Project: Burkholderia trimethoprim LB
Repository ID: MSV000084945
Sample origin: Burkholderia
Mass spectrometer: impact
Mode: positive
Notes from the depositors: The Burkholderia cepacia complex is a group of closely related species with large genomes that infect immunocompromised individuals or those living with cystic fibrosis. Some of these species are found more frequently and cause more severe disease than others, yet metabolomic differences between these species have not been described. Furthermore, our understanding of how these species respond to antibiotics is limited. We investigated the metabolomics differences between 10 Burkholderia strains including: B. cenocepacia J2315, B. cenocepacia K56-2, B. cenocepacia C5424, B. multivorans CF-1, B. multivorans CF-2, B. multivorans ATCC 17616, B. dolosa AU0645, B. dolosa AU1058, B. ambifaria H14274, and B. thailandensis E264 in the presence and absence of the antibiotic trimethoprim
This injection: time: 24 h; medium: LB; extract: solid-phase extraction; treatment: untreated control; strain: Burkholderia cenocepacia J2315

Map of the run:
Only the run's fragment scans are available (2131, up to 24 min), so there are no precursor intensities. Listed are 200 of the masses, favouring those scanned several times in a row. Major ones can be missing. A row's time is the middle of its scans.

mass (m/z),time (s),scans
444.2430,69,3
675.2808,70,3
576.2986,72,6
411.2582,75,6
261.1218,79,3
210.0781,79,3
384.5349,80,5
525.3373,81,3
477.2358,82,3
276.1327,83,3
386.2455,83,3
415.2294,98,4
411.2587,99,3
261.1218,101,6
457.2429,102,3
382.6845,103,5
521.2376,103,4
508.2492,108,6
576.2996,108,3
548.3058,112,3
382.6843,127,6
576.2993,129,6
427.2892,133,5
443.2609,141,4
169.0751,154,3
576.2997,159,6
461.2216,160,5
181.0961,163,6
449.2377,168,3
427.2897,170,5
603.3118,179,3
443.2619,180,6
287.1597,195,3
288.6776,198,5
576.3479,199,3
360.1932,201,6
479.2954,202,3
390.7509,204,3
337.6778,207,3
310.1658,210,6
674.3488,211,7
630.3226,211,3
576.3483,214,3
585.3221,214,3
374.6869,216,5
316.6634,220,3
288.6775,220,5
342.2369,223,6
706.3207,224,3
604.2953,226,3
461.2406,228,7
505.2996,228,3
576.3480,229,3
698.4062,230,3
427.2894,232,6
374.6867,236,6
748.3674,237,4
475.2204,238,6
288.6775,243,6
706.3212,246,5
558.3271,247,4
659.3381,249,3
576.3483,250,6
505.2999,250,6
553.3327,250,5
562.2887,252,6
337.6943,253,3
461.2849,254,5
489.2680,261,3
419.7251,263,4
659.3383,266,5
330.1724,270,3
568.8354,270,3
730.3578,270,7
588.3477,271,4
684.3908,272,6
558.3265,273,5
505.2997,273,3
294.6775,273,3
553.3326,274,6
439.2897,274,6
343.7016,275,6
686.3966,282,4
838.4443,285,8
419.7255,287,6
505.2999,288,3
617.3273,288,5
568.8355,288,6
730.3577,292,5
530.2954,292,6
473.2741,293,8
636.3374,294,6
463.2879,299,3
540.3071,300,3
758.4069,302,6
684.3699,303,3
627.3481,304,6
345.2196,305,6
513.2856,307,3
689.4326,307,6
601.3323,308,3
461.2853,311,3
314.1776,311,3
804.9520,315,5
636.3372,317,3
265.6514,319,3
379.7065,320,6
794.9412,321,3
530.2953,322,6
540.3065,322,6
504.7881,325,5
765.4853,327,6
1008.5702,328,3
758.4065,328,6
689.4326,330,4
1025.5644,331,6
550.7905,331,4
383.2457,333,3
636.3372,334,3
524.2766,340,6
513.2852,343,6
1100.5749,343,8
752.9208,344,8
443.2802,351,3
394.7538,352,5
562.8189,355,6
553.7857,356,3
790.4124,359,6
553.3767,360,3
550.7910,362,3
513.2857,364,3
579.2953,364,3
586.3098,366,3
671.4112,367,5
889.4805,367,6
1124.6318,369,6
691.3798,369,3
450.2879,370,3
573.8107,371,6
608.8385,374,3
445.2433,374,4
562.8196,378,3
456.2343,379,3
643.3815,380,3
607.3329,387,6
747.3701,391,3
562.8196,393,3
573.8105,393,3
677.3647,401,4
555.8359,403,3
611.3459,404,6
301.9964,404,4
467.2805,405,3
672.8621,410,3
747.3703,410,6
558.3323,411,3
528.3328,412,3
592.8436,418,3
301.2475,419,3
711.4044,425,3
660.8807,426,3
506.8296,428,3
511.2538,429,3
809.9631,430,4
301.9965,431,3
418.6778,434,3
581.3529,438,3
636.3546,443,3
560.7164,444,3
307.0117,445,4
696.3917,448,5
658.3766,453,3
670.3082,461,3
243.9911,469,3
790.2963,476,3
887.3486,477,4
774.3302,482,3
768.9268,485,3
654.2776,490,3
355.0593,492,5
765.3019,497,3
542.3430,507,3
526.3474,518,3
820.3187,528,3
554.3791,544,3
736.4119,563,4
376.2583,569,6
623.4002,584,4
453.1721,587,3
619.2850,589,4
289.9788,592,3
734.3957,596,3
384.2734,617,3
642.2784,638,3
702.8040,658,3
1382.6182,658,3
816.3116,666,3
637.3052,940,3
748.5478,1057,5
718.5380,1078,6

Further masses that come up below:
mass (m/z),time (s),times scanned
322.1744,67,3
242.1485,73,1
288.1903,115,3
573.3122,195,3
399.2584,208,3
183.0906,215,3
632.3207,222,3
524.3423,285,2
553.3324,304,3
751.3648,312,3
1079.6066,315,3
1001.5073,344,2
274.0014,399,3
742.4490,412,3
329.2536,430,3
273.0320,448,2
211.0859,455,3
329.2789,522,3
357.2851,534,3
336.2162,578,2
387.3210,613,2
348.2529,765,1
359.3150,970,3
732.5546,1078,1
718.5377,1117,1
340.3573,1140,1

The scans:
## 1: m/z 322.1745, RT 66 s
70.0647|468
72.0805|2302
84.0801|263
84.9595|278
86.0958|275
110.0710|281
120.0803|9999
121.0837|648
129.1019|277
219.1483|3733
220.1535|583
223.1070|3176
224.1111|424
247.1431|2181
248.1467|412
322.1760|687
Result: [M+H]+ of C16H23N3O4; probably Val-Phe-Gly, CC(C)C(N)C(=O)NC(Cc1ccccc1)C(=O)NCC(=O)O or a near isomer. Estimated probability 0.78. Likely class: Polypeptides.
Assigned peaks: 322.1760 precursor; 247.1431 C14H19N2O2+ loss of C2H5NO2; 223.1070 C11H15N2O3+ loss of C5H9NO; 219.1483 C13H19N2O+; 120.0803 C8H10N+; 72.0805 C4H10N+; 70.0647 C4H8N+

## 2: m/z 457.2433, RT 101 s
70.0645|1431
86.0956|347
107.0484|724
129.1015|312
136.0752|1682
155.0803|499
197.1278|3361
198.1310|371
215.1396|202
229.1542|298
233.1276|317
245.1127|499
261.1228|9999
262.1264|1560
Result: Tentatively Mabetailiamide, CC(C)C1NC(=O)C2CCCN2C(=O)C(Cc2ccc(O)cc2)NC(=O)C2CCCN2C1=O or a related isomer (C24H32N4O5, [M+H]+). Estimated probability 0.60. Likely class: Carboxylic acids and derivatives.
Assigned peaks: 261.1228 C14H17N2O3+; 245.1127 C10H17N2O5+; 197.1278 C10H17N2O2+; 155.0803 C7H11N2O2+; 136.0752 C8H10NO+; 107.0484 C7H7O+; 70.0645 C4H8N+

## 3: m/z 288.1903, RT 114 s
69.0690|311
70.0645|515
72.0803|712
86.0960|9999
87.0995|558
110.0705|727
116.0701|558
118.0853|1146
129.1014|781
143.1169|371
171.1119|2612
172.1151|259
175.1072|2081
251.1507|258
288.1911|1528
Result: Tentatively Ile-Gly-Val, CCC(C)C(N)C(=O)NCC(=O)NC(C(=O)O)C(C)C or a related isomer (C13H25N3O4, [M+H]+). Estimated probability 0.56. Likely class: Polypeptides.
Assigned peaks: 288.1911 precursor; 175.1072 C7H15N2O3+; 171.1119 C8H15N2O2+; 129.1014 C6H13N2O+; 118.0853 C5H12NO2+; 116.0701 C5H10NO2+; 110.0705 C5H8N3+; 86.0960 C5H12N+; 72.0803 C4H10N+; 70.0645 C4H8N+

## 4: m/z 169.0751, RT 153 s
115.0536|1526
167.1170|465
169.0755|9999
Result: Tentatively Norharman, c1ccc2c(c1)[nH]c1cnccc12 or a related isomer (C11H8N2, [M+H]+). Estimated probability 0.59.
Candidates for C11H8N2 [M+H]+, with the chance of each: Norharman, c1ccc2c(c1)[nH]c1cnccc12: 39%; 5-Carboline, c1ccc2c(c1)[nH]c1ccncc12: 5%; Carboline, c1ccc2c(c1)[nH]c1ncccc12: 4%; other: 52%
Assigned peaks: 169.0755 precursor; 115.0536 C9H7+ loss of C2H2N2

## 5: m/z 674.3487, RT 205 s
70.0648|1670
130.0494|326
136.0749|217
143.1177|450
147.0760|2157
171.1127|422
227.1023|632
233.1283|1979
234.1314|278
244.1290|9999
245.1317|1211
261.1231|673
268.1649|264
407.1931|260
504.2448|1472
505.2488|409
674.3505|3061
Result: Tentatively CC(N)C(=O)NC(C(=O)N1CCCC1C(=O)NC(Cc1ccc(O)cc1)C(=O)N1CCCC1C(=O)NC(CCC(N)=O)C(=O)O)C(C)C or a related isomer (C32H47N7O9, [M+H]+). Estimated probability 0.55.
Assigned peaks: 674.3505 precursor; 261.1231 C14H17N2O3+; 233.1283 C13H17N2O2+; 171.1127 C8H15N2O2+; 147.0760 C5H11N2O3+; 143.1177 C7H15N2O+; 70.0648 C4H8N+

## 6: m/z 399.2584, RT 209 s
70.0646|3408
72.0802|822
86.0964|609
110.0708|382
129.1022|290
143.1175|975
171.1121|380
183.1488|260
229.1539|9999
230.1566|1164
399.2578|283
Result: Tentatively CCC(C)C(NC(=O)C1CCCN1C(=O)C(NC(=O)C(C)N)C(C)C)C(=O)O or a related isomer (C19H34N4O5, [M+H]+). Estimated probability 0.52.
Candidates for C19H34N4O5 [M+H]+, with the chance of each: CCC(C)C(NC(=O)C1CCCN1C(=O)C(NC(=O)C(C)N)C(C)C)C(=O)O: 36%; CC(C)CC(NC(=O)C1CCCN1C(=O)C(NC(=O)C(C)N)C(C)C)C(=O)O (in silico): 3%; other: 61%
Assigned peaks: 399.2578 precursor; 143.1175 C7H15N2O+; 86.0964 C5H12N+; 72.0802 C4H10N+; 70.0646 C4H8N+

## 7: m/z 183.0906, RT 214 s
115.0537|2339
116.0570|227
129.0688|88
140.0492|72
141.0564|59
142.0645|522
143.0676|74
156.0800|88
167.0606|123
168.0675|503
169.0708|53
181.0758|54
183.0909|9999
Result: [M+H]+, C12H10N2, Cc1nccc2c1[nH]c1ccccc12, Harman [level 2]. Compound class: Harmala alkaloids.
Assigned peaks: 183.0909 precursor; 168.0675 C11H8N2+•; 167.0606 C11H7N2+ loss of CH4; 156.0800 C11H10N+ loss of HCN; 142.0645 C10H8N+ loss of C2H3N; 140.0492 C10H6N+ loss of C2H5N; 129.0688 C10H9+ loss of C2H2N2; 115.0537 C9H7+ loss of C3H4N2

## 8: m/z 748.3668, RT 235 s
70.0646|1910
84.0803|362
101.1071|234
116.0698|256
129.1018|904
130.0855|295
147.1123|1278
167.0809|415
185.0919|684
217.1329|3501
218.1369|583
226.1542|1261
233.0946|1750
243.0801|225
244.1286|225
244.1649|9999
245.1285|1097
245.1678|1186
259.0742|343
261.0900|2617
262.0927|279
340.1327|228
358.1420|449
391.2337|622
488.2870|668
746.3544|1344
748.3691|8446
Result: [M+H]+ of C35H53N7O9S; probably CSCCC(NC(=O)C(N)CCC(=O)O)C(=O)N1CCCC1C(=O)NC(Cc1ccccc1)C(=O)N1CCCC1C(=O)NC(CCCCN)C(=O)O or a near isomer. Estimated probability 0.77. Likely class: Polypeptides.
Assigned peaks: 748.3691 precursor; 245.1285 C14H17N2O2+; 244.1649 C11H22N3O3+; 226.1542 C11H20N3O2+; 217.1329 C13H17N2O+; 185.0919 C8H13N2O3+; 167.0809 C8H11N2O2+; 147.1123 C6H15N2O2+; 129.1018 C6H13N2O+; 70.0646 C4H8N+

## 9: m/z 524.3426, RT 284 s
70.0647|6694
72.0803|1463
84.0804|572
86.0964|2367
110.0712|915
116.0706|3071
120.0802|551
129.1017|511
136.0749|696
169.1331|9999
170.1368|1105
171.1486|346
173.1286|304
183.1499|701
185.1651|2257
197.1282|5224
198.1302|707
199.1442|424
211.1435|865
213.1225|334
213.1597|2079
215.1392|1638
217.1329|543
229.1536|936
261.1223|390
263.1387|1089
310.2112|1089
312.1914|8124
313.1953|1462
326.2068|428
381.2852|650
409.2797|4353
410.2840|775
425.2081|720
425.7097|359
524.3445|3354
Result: Tentatively CC(C)CC(NC(=O)C(N)C(C)C)C(=O)N1CCCC1C(=O)NC(C(=O)N1CCCC1C(=O)O)C(C)C or a related isomer (C26H45N5O6, [M+H]+). Estimated probability 0.53. Likely class: Polypeptides.
Candidates for C26H45N5O6 [M+H]+, with the chance of each: CC(C)CC(NC(=O)C(N)C(C)C)C(=O)N1CCCC1C(=O)NC(C(=O)N1CCCC1C(=O)O)C(C)C: 46%; CCC(C)C(NC(=O)C(N)C(C)C)C(=O)N1CCCC1C(=O)NC(C(=O)N1CCCC1C(=O)O)C(C)C (in silico): 3%; other: 51%
Assigned peaks: 524.3445 precursor; 409.2797 C21H37N4O4+; 381.2852 C20H37N4O3+; 326.2068 C16H28N3O4+; 312.1914 C15H26N3O4+; 310.2112 C16H28N3O3+; 263.1387 C14H19N2O3+; 217.1329 C13H17N2O+; 215.1392 C10H19N2O3+; 213.1597 C11H21N2O2+; 211.1435 C11H19N2O2+; 199.1442 C10H19N2O2+; 197.1282 C10H17N2O2+; 185.1651 C10H21N2O+; 169.1331 C9H17N2O+; 136.0749 C8H10NO+; 129.1017 C6H13N2O+; 120.0802 C8H10N+; 116.0706 C5H10NO2+; 110.0712 C5H8N3+; 86.0964 C5H12N+; 84.0804 C5H10N+; 72.0803 C4H10N+; 70.0647 C4H8N+

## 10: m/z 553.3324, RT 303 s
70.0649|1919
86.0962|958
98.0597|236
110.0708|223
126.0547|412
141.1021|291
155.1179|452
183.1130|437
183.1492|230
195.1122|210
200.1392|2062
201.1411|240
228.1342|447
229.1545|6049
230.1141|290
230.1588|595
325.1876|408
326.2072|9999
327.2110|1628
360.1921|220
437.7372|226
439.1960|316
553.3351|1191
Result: Tentatively CCC(C)C(NC(=O)C(N)CC(N)=O)C(=O)N1CCCC1C(=O)N1CCCC1C(=O)NC(CC(C)C)C(=O)O or a related isomer (C26H44N6O7, [M+H]+). Estimated probability 0.53. Likely class: Polypeptides.
Assigned peaks: 553.3351 precursor; 326.2072 C16H28N3O4+; 228.1342 C10H18N3O3+; 200.1392 C9H18N3O2+; 183.1130 C9H15N2O2+; 155.1179 C8H15N2O+; 126.0547 C6H8NO2+; 86.0962 C5H12N+; 70.0649 C4H8N+

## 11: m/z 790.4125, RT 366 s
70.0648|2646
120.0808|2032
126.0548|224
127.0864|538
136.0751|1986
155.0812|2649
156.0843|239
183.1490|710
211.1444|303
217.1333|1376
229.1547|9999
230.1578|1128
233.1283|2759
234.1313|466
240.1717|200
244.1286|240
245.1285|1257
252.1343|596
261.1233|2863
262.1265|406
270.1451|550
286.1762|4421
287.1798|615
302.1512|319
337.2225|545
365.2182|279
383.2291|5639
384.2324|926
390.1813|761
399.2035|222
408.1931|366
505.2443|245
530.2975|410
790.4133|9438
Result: [M+H]+ of C41H55N7O9; probably CCC(C)C(NC(=O)C1CCCN1C(=O)CNC(=O)C1CCCN1C(=O)C(Cc1ccccc1)NC(=O)C1CCCN1C(=O)C(N)Cc1ccc(O)cc1)C(=O)O or a near isomer. Estimated probability 0.73.
Assigned peaks: 790.4133 precursor; 390.1813 C23H24N3O3+; 261.1233 C14H17N2O3+; 252.1343 C12H18N3O3+; 245.1285 C14H17N2O2+; 233.1283 C13H17N2O2+; 217.1333 C13H17N2O+; 155.0812 C7H11N2O2+; 136.0751 C8H10NO+; 127.0864 C6H11N2O+; 120.0808 C8H10N+; 70.0648 C4H8N+

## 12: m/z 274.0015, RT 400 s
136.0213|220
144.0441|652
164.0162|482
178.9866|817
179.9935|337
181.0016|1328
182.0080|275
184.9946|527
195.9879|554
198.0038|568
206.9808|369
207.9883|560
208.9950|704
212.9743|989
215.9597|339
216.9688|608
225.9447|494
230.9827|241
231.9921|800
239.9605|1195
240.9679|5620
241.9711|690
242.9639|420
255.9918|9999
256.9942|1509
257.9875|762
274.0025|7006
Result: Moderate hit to 7-hydroxy-5,8-bis(methylsulanyl)-4H-1,4-benzothiazin-3-one, CSc1cc(O)c(SC)c2c1NC(=O)CS2; C10H11NO2S3 as [M+H]+. The formula is firmer than the structure. (Benzothiazines).
Assigned peaks: 274.0025 precursor; 255.9918 C10H10NOS3+ loss of H2O; 240.9679 C9H7NOS3+•; 239.9605 C9H6NOS3+; 231.9921 C8H10NOS3+ loss of C2H2O; 215.9597 C7H6NOS3+ loss of C3H6O; 207.9883 C9H6NOS2+; 198.0038 C8H8NOS2+ loss of C2H4OS; 195.9879 C8H6NOS2+ loss of C2H6OS; 181.0016 C8H7NS2+•; 179.9935 C8H6NS2+ loss of C2H6O2S; 164.0162 C8H6NOS+; 136.0213 C7H6NS+

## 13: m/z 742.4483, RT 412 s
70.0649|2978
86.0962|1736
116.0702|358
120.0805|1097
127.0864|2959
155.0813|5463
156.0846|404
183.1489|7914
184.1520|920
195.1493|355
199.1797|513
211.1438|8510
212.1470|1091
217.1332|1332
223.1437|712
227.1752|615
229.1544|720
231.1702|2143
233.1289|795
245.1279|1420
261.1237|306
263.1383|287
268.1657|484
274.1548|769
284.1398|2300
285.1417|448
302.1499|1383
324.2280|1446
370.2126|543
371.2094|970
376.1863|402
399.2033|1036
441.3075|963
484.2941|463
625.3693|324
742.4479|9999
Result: Tentatively CCC(C)C(NC(=O)C(NC(=O)C1CCCN1C(=O)C(Cc1ccccc1)NC(=O)C1CCCN1C(=O)CN)C(C)CC)C(=O)NC(C(=O)O)C(C)C or a related isomer (C38H59N7O8, [M+H]+). Estimated probability 0.52. Likely class: Polypeptides.
Candidates for C38H59N7O8 [M+H]+, with the chance of each: CCC(C)C(NC(=O)C(NC(=O)C1CCCN1C(=O)C(Cc1ccccc1)NC(=O)C1CCCN1C(=O)CN)C(C)CC)C(=O)NC(C(=O)O)C(C)C: 30%; CCC(C)C(NC(=O)C1CCCN1C(=O)C(Cc1ccccc1)NC(=O)C1CCCN1C(=O)CN)C(=O)NC(CC(C)C)C(=O)NC(C(=O)O)C(C)C: 12%; other: 58%
Assigned peaks: 742.4479 precursor; 370.2126 C21H28N3O3+; 324.2280 C17H30N3O3+; 302.1499 C16H20N3O3+; 274.1548 C15H20N3O2+; 268.1657 C13H22N3O3+; 245.1279 C14H17N2O2+; 233.1289 C13H17N2O2+; 231.1702 C11H23N2O3+; 227.1752 C12H23N2O2+; 223.1437 C12H19N2O2+; 217.1332 C13H17N2O+; 211.1438 C11H19N2O2+; 199.1797 C11H23N2O+; 195.1493 C11H19N2O+; 155.0813 C7H11N2O2+; 127.0864 C6H11N2O+; 120.0805 C8H10N+; 116.0702 C5H10NO2+; 86.0962 C5H12N+; 70.0649 C4H8N+

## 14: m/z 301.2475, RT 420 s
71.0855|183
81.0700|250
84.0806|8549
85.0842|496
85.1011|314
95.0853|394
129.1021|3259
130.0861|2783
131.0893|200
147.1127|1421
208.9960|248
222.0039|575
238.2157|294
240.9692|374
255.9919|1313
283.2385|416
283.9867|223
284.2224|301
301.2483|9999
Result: [M+H]+ of C16H32N2O3; best candidate, uncertain: Lys-C10:0, CCCCCCCCCC(=O)NC(CCCCN)C(=O)O. Estimated probability 0.65. Likely class: Carboxylic acids and derivatives.
Candidates for C16H32N2O3 [M+H]+, with the chance of each: Lys-C10:0, CCCCCCCCCC(=O)NC(CCCCN)C(=O)O: 65%; other: 35%
Assigned peaks: 301.2483 precursor; 283.2385 C16H31N2O2+ loss of H2O; 147.1127 C6H15N2O2+; 130.0861 C6H12NO2+; 129.1021 C6H13N2O+; 95.0853 C7H11+; 84.0806 C5H10N+

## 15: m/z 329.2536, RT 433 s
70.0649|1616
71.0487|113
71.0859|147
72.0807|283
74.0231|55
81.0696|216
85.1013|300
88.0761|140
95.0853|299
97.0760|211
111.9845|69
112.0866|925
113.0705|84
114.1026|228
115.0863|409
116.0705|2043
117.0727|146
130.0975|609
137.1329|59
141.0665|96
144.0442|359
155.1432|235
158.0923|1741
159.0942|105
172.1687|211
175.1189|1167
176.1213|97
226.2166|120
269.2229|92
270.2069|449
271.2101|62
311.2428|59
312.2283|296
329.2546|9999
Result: Neutral formula C16H32N4O3 ([M+H]+); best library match C10:0 N-Acyl Arginine, SMILES C(CCC(NC(=O)CCCCCCCCC)C(=O)O)N=C(N)N.
Assigned peaks: 329.2546 precursor; 312.2283 C16H30N3O3+ loss of NH3; 311.2428 C16H31N4O2+ loss of H2O; 270.2069 C15H28NO3+ loss of CH5N3; 269.2229 C15H29N2O2+ loss of CH4N2O; 226.2166 C14H28NO+; 175.1189 C6H15N4O2+; 172.1687 C10H22NO+; 158.0923 C6H12N3O2+; 155.1432 C10H19O+; 141.0665 C6H9N2O2+; 137.1329 C10H17+; 130.0975 C5H12N3O+; 116.0705 C5H10NO2+; 115.0863 C5H11N2O+; 114.1026 C5H12N3+; 113.0705 C5H9N2O+; 112.0866 C5H10N3+; 97.0760 C5H9N2+; 95.0853 C7H11+; 88.0761 C4H10NO+; 85.1013 C6H13+; 81.0696 C6H9+; 72.0807 C4H10N+; 71.0859 C5H11+; 71.0487 C4H7O+; 70.0649 C4H8N+

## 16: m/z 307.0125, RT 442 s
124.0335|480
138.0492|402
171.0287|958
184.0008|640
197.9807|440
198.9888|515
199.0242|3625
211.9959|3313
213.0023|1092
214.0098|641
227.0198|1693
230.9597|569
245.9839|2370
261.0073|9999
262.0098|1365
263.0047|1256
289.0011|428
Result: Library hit: CSc1c(O)c(CC(=O)O)c(SC)c(O)c1SC; C11H14O4S3; [M+H]+.
Assigned peaks: 289.0011 C11H13O3S3+ loss of H2O; 261.0073 C10H13O2S3+ loss of CH2O2; 245.9839 C9H10O2S3+•; 230.9597 C8H7O2S3+ loss of C3H8O2; 227.0198 C10H11O2S2+ loss of CH4O2S; 211.9959 C9H8O2S2+•; 199.0242 C9H11OS2+; 171.0287 C8H11S2+

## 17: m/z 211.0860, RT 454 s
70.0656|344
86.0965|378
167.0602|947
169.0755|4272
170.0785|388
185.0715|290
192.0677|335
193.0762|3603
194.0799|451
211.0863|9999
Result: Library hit: 1-acetyl beta carboline; C13H10N2O; [M+H]+; CC(=O)c1nccc2c1[nH]c1ccccc12.
Assigned peaks: 211.0863 precursor; 193.0762 C13H9N2+ loss of H2O; 185.0715 C11H9N2O+ loss of C2H2; 169.0755 C11H9N2+ loss of C2H2O; 167.0602 C11H7N2+ loss of C2H4O

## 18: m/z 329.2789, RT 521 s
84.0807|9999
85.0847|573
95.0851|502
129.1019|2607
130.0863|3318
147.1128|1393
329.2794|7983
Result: Tentatively Lauroyl Lysine, CCCCCCCCCCCC(=O)NCCCCC(N)C(=O)O or a related isomer (C18H36N2O3, [M+H]+). Estimated probability 0.64. Likely class: Carboxylic acids and derivatives.
Assigned peaks: 329.2794 precursor; 147.1128 C6H15N2O2+; 130.0863 C6H12NO2+; 129.1019 C6H13N2O+; 95.0851 C7H11+; 84.0807 C5H10N+

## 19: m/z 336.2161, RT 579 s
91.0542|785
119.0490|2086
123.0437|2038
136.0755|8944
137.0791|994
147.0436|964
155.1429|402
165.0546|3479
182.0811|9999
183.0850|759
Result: [M+H]+, C19H29NO4, CCCCCCCCCC(=O)NC(Cc1ccc(O)cc1)C(=O)O, C10:0 N-Acyl Tyrosine [level 2]. Class: Carboxylic acids and derivatives.
Assigned peaks: 182.0811 C9H12NO3+; 165.0546 C9H9O3+; 155.1429 C10H19O+; 147.0436 C9H7O2+; 136.0755 C8H10NO+ tyrosine immonium; 123.0437 C7H7O2+; 119.0490 C8H7O+; 91.0542 C7H7+ benzyl/tropylium

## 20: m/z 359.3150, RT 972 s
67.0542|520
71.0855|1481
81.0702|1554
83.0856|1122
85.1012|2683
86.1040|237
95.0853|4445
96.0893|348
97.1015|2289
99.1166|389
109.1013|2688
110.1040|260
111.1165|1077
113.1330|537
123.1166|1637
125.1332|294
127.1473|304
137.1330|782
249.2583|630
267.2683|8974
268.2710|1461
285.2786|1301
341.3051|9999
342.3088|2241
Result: [M+H]+ of C21H42O4. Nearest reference: MG 18:0; the fit is partial.
Assigned peaks: 341.3051 C21H41O3+ loss of H2O; 285.2786 C18H37O2+ loss of C3H6O2; 267.2683 C18H35O+ loss of C3H8O3; 249.2583 C18H33+; 137.1330 C10H17+; 125.1332 C9H17+; 123.1166 C9H15+; 111.1165 C8H15+; 109.1013 C8H13+; 99.1166 C7H15+; 97.1015 C7H13+; 95.0853 C7H11+; 85.1012 C6H13+; 83.0856 C6H11+; 81.0702 C6H9+; 71.0855 C5H11+; 67.0542 C5H7+

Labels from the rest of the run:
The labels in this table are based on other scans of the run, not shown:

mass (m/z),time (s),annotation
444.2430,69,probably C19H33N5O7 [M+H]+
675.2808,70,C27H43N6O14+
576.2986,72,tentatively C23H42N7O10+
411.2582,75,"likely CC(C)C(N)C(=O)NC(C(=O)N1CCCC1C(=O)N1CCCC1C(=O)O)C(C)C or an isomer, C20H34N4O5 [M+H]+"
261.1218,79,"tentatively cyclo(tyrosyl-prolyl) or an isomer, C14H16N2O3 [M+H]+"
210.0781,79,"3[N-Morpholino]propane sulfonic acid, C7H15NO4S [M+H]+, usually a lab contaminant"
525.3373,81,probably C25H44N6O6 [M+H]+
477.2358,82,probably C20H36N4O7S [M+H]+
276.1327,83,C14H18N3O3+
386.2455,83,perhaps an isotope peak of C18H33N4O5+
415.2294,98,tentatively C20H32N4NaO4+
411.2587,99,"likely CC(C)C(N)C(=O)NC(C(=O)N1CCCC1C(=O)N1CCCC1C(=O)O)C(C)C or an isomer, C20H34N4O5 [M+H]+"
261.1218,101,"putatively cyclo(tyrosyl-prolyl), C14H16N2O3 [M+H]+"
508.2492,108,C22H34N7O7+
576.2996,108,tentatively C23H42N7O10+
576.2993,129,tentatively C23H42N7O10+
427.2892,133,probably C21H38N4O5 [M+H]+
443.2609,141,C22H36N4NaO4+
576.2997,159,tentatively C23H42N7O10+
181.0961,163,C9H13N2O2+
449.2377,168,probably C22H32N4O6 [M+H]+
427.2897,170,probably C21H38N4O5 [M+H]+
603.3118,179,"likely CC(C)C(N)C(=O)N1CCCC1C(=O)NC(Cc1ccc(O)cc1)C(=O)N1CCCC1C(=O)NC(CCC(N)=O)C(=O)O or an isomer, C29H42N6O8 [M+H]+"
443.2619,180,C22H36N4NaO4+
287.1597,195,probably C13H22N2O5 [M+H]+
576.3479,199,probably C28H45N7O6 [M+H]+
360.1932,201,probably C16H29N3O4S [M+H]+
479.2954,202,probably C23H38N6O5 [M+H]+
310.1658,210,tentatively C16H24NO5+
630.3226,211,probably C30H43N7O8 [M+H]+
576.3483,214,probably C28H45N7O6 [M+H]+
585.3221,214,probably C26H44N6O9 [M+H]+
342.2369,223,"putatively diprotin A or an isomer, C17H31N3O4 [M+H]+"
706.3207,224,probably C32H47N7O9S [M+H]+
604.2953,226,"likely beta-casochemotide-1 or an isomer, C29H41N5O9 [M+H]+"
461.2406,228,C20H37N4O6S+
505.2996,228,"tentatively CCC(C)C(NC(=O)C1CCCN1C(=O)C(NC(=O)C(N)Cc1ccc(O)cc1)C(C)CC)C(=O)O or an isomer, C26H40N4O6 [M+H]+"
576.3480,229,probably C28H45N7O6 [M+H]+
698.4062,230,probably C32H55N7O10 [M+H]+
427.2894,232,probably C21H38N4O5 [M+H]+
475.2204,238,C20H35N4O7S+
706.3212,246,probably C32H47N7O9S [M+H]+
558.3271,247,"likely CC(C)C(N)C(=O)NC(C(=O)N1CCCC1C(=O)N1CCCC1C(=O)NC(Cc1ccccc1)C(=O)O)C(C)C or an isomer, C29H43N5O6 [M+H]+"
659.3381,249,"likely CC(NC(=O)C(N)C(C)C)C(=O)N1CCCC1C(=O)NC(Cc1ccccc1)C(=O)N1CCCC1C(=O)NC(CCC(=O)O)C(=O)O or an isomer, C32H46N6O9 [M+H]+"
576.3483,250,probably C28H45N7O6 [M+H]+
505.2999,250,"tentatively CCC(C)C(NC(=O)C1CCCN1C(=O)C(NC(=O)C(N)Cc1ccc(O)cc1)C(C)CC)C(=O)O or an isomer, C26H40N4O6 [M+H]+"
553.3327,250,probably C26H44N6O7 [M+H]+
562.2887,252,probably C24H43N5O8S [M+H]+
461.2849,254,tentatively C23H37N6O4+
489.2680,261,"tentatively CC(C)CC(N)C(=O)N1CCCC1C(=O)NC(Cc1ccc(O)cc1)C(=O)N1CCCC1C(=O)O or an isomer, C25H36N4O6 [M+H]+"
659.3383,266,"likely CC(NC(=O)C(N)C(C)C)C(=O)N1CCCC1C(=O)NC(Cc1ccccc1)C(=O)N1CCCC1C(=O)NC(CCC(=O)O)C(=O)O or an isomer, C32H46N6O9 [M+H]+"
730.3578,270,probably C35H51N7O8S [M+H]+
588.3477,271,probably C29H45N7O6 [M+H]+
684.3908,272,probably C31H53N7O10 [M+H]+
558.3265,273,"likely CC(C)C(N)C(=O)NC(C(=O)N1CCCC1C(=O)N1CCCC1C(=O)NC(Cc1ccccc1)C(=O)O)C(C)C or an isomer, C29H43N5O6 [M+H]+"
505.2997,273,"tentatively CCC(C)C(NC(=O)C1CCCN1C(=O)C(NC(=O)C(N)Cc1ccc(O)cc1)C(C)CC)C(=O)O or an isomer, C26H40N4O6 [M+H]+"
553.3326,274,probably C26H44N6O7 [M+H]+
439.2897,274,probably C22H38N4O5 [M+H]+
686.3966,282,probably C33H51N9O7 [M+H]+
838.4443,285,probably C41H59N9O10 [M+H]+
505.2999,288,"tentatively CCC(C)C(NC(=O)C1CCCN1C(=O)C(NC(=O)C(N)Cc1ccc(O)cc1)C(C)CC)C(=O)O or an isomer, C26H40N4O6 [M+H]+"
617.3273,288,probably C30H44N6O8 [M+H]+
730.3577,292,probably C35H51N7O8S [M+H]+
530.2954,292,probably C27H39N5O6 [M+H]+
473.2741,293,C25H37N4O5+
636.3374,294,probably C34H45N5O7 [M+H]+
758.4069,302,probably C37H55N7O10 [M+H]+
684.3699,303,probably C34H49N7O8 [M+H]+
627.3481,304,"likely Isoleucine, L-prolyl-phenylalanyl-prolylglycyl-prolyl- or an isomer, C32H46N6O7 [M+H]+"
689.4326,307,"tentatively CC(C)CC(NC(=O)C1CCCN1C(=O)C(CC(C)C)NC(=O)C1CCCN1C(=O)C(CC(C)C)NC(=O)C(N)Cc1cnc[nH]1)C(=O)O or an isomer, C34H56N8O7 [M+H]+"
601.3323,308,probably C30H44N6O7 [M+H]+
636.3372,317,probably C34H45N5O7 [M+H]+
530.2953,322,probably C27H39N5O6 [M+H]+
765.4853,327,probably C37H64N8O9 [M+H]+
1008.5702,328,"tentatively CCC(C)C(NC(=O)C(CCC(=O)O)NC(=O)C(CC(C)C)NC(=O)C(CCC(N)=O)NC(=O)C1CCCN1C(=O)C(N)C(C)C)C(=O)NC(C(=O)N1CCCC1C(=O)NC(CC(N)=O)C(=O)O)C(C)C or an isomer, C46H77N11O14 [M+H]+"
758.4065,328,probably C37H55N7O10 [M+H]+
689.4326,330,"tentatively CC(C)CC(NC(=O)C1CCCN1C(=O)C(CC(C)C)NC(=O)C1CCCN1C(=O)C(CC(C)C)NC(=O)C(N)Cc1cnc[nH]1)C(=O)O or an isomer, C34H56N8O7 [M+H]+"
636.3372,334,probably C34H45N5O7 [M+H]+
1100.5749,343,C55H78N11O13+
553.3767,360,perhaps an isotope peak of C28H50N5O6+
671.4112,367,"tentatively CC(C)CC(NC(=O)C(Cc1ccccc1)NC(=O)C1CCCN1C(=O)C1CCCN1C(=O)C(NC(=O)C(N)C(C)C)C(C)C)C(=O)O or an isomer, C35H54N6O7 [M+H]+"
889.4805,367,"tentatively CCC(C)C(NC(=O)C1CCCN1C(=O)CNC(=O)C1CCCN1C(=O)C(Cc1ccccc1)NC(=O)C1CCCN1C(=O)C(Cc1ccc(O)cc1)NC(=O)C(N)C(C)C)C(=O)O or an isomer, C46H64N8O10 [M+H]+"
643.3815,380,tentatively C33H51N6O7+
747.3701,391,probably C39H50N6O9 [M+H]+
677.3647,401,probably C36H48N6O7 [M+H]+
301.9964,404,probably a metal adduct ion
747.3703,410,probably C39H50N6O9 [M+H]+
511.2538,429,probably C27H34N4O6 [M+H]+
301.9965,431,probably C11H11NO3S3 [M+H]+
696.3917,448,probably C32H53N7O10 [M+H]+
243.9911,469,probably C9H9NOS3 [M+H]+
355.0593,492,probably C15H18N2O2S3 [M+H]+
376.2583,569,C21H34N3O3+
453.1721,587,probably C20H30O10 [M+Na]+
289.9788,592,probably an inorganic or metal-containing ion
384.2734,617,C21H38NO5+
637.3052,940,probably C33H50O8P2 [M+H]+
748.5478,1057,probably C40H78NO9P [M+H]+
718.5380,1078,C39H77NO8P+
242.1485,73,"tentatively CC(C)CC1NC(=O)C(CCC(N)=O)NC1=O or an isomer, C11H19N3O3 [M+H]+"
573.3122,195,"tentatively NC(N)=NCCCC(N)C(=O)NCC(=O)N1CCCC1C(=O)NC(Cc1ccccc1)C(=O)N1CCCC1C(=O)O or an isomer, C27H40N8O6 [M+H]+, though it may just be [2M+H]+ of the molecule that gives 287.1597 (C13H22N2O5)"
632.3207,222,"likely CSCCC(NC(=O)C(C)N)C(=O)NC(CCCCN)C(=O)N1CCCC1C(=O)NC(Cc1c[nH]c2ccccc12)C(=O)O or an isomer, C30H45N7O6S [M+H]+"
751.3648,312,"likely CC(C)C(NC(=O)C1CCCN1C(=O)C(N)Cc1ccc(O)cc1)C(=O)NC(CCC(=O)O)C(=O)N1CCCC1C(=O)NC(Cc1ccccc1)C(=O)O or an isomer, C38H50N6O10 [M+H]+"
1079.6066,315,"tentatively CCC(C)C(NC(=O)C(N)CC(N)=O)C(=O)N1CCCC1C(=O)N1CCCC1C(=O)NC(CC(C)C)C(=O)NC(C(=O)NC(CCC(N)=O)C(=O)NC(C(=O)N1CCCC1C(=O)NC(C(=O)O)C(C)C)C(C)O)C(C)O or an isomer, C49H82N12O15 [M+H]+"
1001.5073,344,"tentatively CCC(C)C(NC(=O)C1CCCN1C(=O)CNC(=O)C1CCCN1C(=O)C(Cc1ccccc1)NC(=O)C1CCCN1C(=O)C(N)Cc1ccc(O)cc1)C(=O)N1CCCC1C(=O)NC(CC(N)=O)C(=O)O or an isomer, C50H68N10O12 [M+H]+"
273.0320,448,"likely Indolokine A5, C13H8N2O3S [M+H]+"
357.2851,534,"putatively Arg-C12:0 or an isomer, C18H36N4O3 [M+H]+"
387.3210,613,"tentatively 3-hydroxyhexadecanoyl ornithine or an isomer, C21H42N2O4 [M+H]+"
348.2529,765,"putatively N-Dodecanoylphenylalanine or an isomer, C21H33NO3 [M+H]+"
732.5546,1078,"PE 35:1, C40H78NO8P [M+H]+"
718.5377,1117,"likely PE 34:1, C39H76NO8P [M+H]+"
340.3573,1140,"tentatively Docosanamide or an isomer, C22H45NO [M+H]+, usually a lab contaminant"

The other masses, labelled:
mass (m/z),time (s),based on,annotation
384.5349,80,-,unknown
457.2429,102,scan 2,"tentatively Mabetailiamide or an isomer, C24H32N4O5 [M+H]+"
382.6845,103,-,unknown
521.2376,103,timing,probably [2M+H]+ of the molecule that gives 261.1218 (putatively cyclo(tyrosyl-prolyl))
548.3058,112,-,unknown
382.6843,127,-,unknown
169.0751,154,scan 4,"tentatively Norharman or an isomer, C11H8N2 [M+H]+"
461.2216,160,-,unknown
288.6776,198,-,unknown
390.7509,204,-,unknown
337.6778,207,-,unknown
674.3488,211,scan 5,"tentatively CC(N)C(=O)NC(C(=O)N1CCCC1C(=O)NC(Cc1ccc(O)cc1)C(=O)N1CCCC1C(=O)NC(CCC(N)=O)C(=O)O)C(C)C or an isomer, C32H47N7O9 [M+H]+"
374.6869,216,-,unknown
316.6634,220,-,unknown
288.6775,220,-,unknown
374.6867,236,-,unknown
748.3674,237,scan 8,"likely CSCCC(NC(=O)C(N)CCC(=O)O)C(=O)N1CCCC1C(=O)NC(Cc1ccccc1)C(=O)N1CCCC1C(=O)NC(CCCCN)C(=O)O or an isomer, C35H53N7O9S [M+H]+"
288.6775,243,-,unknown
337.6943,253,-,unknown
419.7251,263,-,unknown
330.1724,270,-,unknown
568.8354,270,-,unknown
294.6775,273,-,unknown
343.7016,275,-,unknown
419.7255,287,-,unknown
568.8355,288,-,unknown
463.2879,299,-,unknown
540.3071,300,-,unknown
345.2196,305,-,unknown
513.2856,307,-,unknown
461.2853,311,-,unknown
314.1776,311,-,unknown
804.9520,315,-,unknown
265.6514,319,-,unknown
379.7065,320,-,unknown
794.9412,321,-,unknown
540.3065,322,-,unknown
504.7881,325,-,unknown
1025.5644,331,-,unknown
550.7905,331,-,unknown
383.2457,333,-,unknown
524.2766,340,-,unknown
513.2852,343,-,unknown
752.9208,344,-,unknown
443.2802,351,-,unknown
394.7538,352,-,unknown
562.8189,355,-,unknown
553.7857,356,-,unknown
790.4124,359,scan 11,"likely CCC(C)C(NC(=O)C1CCCN1C(=O)CNC(=O)C1CCCN1C(=O)C(Cc1ccccc1)NC(=O)C1CCCN1C(=O)C(N)Cc1ccc(O)cc1)C(=O)O or an isomer, C41H55N7O9 [M+H]+"
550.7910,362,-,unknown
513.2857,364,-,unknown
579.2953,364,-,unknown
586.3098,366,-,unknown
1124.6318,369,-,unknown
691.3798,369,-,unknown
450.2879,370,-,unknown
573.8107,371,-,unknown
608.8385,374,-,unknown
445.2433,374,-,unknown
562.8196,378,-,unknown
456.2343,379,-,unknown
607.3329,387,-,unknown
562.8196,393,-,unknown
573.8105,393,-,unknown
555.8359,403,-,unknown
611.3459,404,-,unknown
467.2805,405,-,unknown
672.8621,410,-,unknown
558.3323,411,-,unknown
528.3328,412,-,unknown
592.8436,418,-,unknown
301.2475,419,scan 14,"tentatively Lys-C10:0, C16H32N2O3 [M+H]+"
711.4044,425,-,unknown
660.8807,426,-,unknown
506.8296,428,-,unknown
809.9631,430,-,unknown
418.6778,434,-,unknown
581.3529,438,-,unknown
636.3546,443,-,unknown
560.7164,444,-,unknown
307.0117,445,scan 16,"putatively CSc1c(O)c(SC)c(SC)c(O)c1CC(=O)O, C11H14O4S3 [M+H]+"
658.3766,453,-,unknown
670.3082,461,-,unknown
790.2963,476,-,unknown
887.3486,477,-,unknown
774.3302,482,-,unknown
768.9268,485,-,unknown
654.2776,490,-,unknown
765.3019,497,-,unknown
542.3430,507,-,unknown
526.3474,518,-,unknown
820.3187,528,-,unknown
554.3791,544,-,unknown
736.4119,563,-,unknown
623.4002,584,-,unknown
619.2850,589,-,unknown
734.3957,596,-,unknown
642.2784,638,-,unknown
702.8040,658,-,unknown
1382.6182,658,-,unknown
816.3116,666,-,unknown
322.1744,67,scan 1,"likely Val-Phe-Gly or an isomer, C16H23N3O4 [M+H]+"
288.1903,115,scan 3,"tentatively Ile-Gly-Val or an isomer, C13H25N3O4 [M+H]+"
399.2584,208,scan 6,"tentatively CCC(C)C(NC(=O)C1CCCN1C(=O)C(NC(=O)C(C)N)C(C)C)C(=O)O or an isomer, C19H34N4O5 [M+H]+"
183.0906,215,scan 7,"putatively Harman, C12H10N2 [M+H]+"
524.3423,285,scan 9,"tentatively CC(C)CC(NC(=O)C(N)C(C)C)C(=O)N1CCCC1C(=O)NC(C(=O)N1CCCC1C(=O)O)C(C)C or an isomer, C26H45N5O6 [M+H]+"
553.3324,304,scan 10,"tentatively CCC(C)C(NC(=O)C(N)CC(N)=O)C(=O)N1CCCC1C(=O)N1CCCC1C(=O)NC(CC(C)C)C(=O)O or an isomer, C26H44N6O7 [M+H]+"
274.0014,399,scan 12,"tentatively 7-hydroxy-5,8-bis(methylsulanyl)-4H-1,4-benzothiazin-3-one or an isomer, C10H11NO2S3 [M+H]+"
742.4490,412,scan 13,"tentatively CCC(C)C(NC(=O)C(NC(=O)C1CCCN1C(=O)C(Cc1ccccc1)NC(=O)C1CCCN1C(=O)CN)C(C)CC)C(=O)NC(C(=O)O)C(C)C or an isomer, C38H59N7O8 [M+H]+"
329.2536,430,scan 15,"putatively C10:0 N-Acyl Arginine, C16H32N4O3 [M+H]+"
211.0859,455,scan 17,"putatively 1-acetyl beta carboline, C13H10N2O [M+H]+"
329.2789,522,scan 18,"tentatively Lauroyl Lysine or an isomer, C18H36N2O3 [M+H]+"
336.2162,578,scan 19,"putatively C10:0 N-Acyl Tyrosine, C19H29NO4 [M+H]+"
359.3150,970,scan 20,"tentatively MG 18:0 or an isomer, C21H42O4 [M+H]+"

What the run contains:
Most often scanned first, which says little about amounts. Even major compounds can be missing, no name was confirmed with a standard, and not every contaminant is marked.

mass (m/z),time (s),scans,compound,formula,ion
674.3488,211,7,tentatively CC(N)C(=O)NC(C(=O)N1CCCC1C(=O)NC(Cc1ccc(O)cc1)C(=O)N1CCCC1C(=O)NC(CCC(N)=O)C(=O)O)C(C)C or an isomer,C32H47N7O9,[M+H]+
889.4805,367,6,tentatively CCC(C)C(NC(=O)C1CCCN1C(=O)CNC(=O)C1CCCN1C(=O)C(Cc1ccccc1)NC(=O)C1CCCN1C(=O)C(Cc1ccc(O)cc1)NC(=O)C(N)C(C)C)C(=O)O or an isomer,C46H64N8O10,[M+H]+
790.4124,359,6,likely CCC(C)C(NC(=O)C1CCCN1C(=O)CNC(=O)C1CCCN1C(=O)C(Cc1ccccc1)NC(=O)C1CCCN1C(=O)C(N)Cc1ccc(O)cc1)C(=O)O or an isomer,C41H55N7O9,[M+H]+
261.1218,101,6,putatively cyclo(tyrosyl-prolyl),C14H16N2O3,[M+H]+
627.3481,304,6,"likely Isoleucine, L-prolyl-phenylalanyl-prolylglycyl-prolyl- or an isomer",C32H46N6O7,[M+H]+
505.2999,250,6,tentatively CCC(C)C(NC(=O)C1CCCN1C(=O)C(NC(=O)C(N)Cc1ccc(O)cc1)C(C)CC)C(=O)O or an isomer,C26H40N4O6,[M+H]+
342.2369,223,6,putatively diprotin A or an isomer,C17H31N3O4,[M+H]+
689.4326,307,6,tentatively CC(C)CC(NC(=O)C1CCCN1C(=O)C(CC(C)C)NC(=O)C1CCCN1C(=O)C(CC(C)C)NC(=O)C(N)Cc1cnc[nH]1)C(=O)O or an isomer,C34H56N8O7,[M+H]+
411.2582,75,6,likely CC(C)C(N)C(=O)NC(C(=O)N1CCCC1C(=O)N1CCCC1C(=O)O)C(C)C or an isomer,C20H34N4O5,[M+H]+
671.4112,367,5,tentatively CC(C)CC(NC(=O)C(Cc1ccccc1)NC(=O)C1CCCN1C(=O)C1CCCN1C(=O)C(NC(=O)C(N)C(C)C)C(C)C)C(=O)O or an isomer,C35H54N6O7,[M+H]+
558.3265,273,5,likely CC(C)C(N)C(=O)NC(C(=O)N1CCCC1C(=O)N1CCCC1C(=O)NC(Cc1ccccc1)C(=O)O)C(C)C or an isomer,C29H43N5O6,[M+H]+
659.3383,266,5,likely CC(NC(=O)C(N)C(C)C)C(=O)N1CCCC1C(=O)NC(Cc1ccccc1)C(=O)N1CCCC1C(=O)NC(CCC(=O)O)C(=O)O or an isomer,C32H46N6O9,[M+H]+
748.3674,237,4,likely CSCCC(NC(=O)C(N)CCC(=O)O)C(=O)N1CCCC1C(=O)NC(Cc1ccccc1)C(=O)N1CCCC1C(=O)NC(CCCCN)C(=O)O or an isomer,C35H53N7O9S,[M+H]+
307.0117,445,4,putatively CSc1c(O)c(SC)c(SC)c(O)c1CC(=O)O,C11H14O4S3,[M+H]+
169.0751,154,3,tentatively Norharman or an isomer,C11H8N2,[M+H]+
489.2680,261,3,tentatively CC(C)CC(N)C(=O)N1CCCC1C(=O)NC(Cc1ccc(O)cc1)C(=O)N1CCCC1C(=O)O or an isomer,C25H36N4O6,[M+H]+
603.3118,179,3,likely CC(C)C(N)C(=O)N1CCCC1C(=O)NC(Cc1ccc(O)cc1)C(=O)N1CCCC1C(=O)NC(CCC(N)=O)C(=O)O or an isomer,C29H42N6O8,[M+H]+
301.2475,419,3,tentatively Lys-C10:0,C16H32N2O3,[M+H]+
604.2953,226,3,likely beta-casochemotide-1 or an isomer,C29H41N5O9,[M+H]+
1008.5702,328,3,tentatively CCC(C)C(NC(=O)C(CCC(=O)O)NC(=O)C(CC(C)C)NC(=O)C(CCC(N)=O)NC(=O)C1CCCN1C(=O)C(N)C(C)C)C(=O)NC(C(=O)N1CCCC1C(=O)NC(CC(N)=O)C(=O)O)C(C)C or an isomer,C46H77N11O14,[M+H]+
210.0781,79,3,"3[N-Morpholino]propane sulfonic acid, usually a lab contaminant",C7H15NO4S,[M+H]+
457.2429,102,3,tentatively Mabetailiamide or an isomer,C24H32N4O5,[M+H]+
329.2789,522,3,tentatively Lauroyl Lysine or an isomer,C18H36N2O3,[M+H]+
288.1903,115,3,tentatively Ile-Gly-Val or an isomer,C13H25N3O4,[M+H]+
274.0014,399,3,"tentatively 7-hydroxy-5,8-bis(methylsulanyl)-4H-1,4-benzothiazin-3-one or an isomer",C10H11NO2S3,[M+H]+
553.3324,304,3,tentatively CCC(C)C(NC(=O)C(N)CC(N)=O)C(=O)N1CCCC1C(=O)N1CCCC1C(=O)NC(CC(C)C)C(=O)O or an isomer,C26H44N6O7,[M+H]+
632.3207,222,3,likely CSCCC(NC(=O)C(C)N)C(=O)NC(CCCCN)C(=O)N1CCCC1C(=O)NC(Cc1c[nH]c2ccccc12)C(=O)O or an isomer,C30H45N7O6S,[M+H]+
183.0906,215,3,putatively Harman,C12H10N2,[M+H]+
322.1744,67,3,likely Val-Phe-Gly or an isomer,C16H23N3O4,[M+H]+
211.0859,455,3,putatively 1-acetyl beta carboline,C13H10N2O,[M+H]+
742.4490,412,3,tentatively CCC(C)C(NC(=O)C(NC(=O)C1CCCN1C(=O)C(Cc1ccccc1)NC(=O)C1CCCN1C(=O)CN)C(C)CC)C(=O)NC(C(=O)O)C(C)C or an isomer,C38H59N7O8,[M+H]+
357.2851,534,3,putatively Arg-C12:0 or an isomer,C18H36N4O3,[M+H]+
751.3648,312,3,likely CC(C)C(NC(=O)C1CCCN1C(=O)C(N)Cc1ccc(O)cc1)C(=O)NC(CCC(=O)O)C(=O)N1CCCC1C(=O)NC(Cc1ccccc1)C(=O)O or an isomer,C38H50N6O10,[M+H]+
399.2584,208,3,tentatively CCC(C)C(NC(=O)C1CCCN1C(=O)C(NC(=O)C(C)N)C(C)C)C(=O)O or an isomer,C19H34N4O5,[M+H]+
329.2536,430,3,putatively C10:0 N-Acyl Arginine,C16H32N4O3,[M+H]+
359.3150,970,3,tentatively MG 18:0 or an isomer,C21H42O4,[M+H]+
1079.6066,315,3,tentatively CCC(C)C(NC(=O)C(N)CC(N)=O)C(=O)N1CCCC1C(=O)N1CCCC1C(=O)NC(CC(C)C)C(=O)NC(C(=O)NC(CCC(N)=O)C(=O)NC(C(=O)N1CCCC1C(=O)NC(C(=O)O)C(C)C)C(C)O)C(C)O or an isomer,C49H82N12O15,[M+H]+
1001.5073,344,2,tentatively CCC(C)C(NC(=O)C1CCCN1C(=O)CNC(=O)C1CCCN1C(=O)C(Cc1ccccc1)NC(=O)C1CCCN1C(=O)C(N)Cc1ccc(O)cc1)C(=O)N1CCCC1C(=O)NC(CC(N)=O)C(=O)O or an isomer,C50H68N10O12,[M+H]+
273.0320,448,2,likely Indolokine A5,C13H8N2O3S,[M+H]+
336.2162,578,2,putatively C10:0 N-Acyl Tyrosine,C19H29NO4,[M+H]+
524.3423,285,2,tentatively CC(C)CC(NC(=O)C(N)C(C)C)C(=O)N1CCCC1C(=O)NC(C(=O)N1CCCC1C(=O)O)C(C)C or an isomer,C26H45N5O6,[M+H]+
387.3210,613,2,tentatively 3-hydroxyhexadecanoyl ornithine or an isomer,C21H42N2O4,[M+H]+
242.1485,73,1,tentatively CC(C)CC1NC(=O)C(CCC(N)=O)NC1=O or an isomer,C11H19N3O3,[M+H]+
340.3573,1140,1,"tentatively Docosanamide or an isomer, usually a lab contaminant",C22H45NO,[M+H]+
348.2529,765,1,putatively N-Dodecanoylphenylalanine or an isomer,C21H33NO3,[M+H]+
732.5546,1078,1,PE 35:1,C40H78NO8P,[M+H]+
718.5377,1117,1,likely PE 34:1,C39H76NO8P,[M+H]+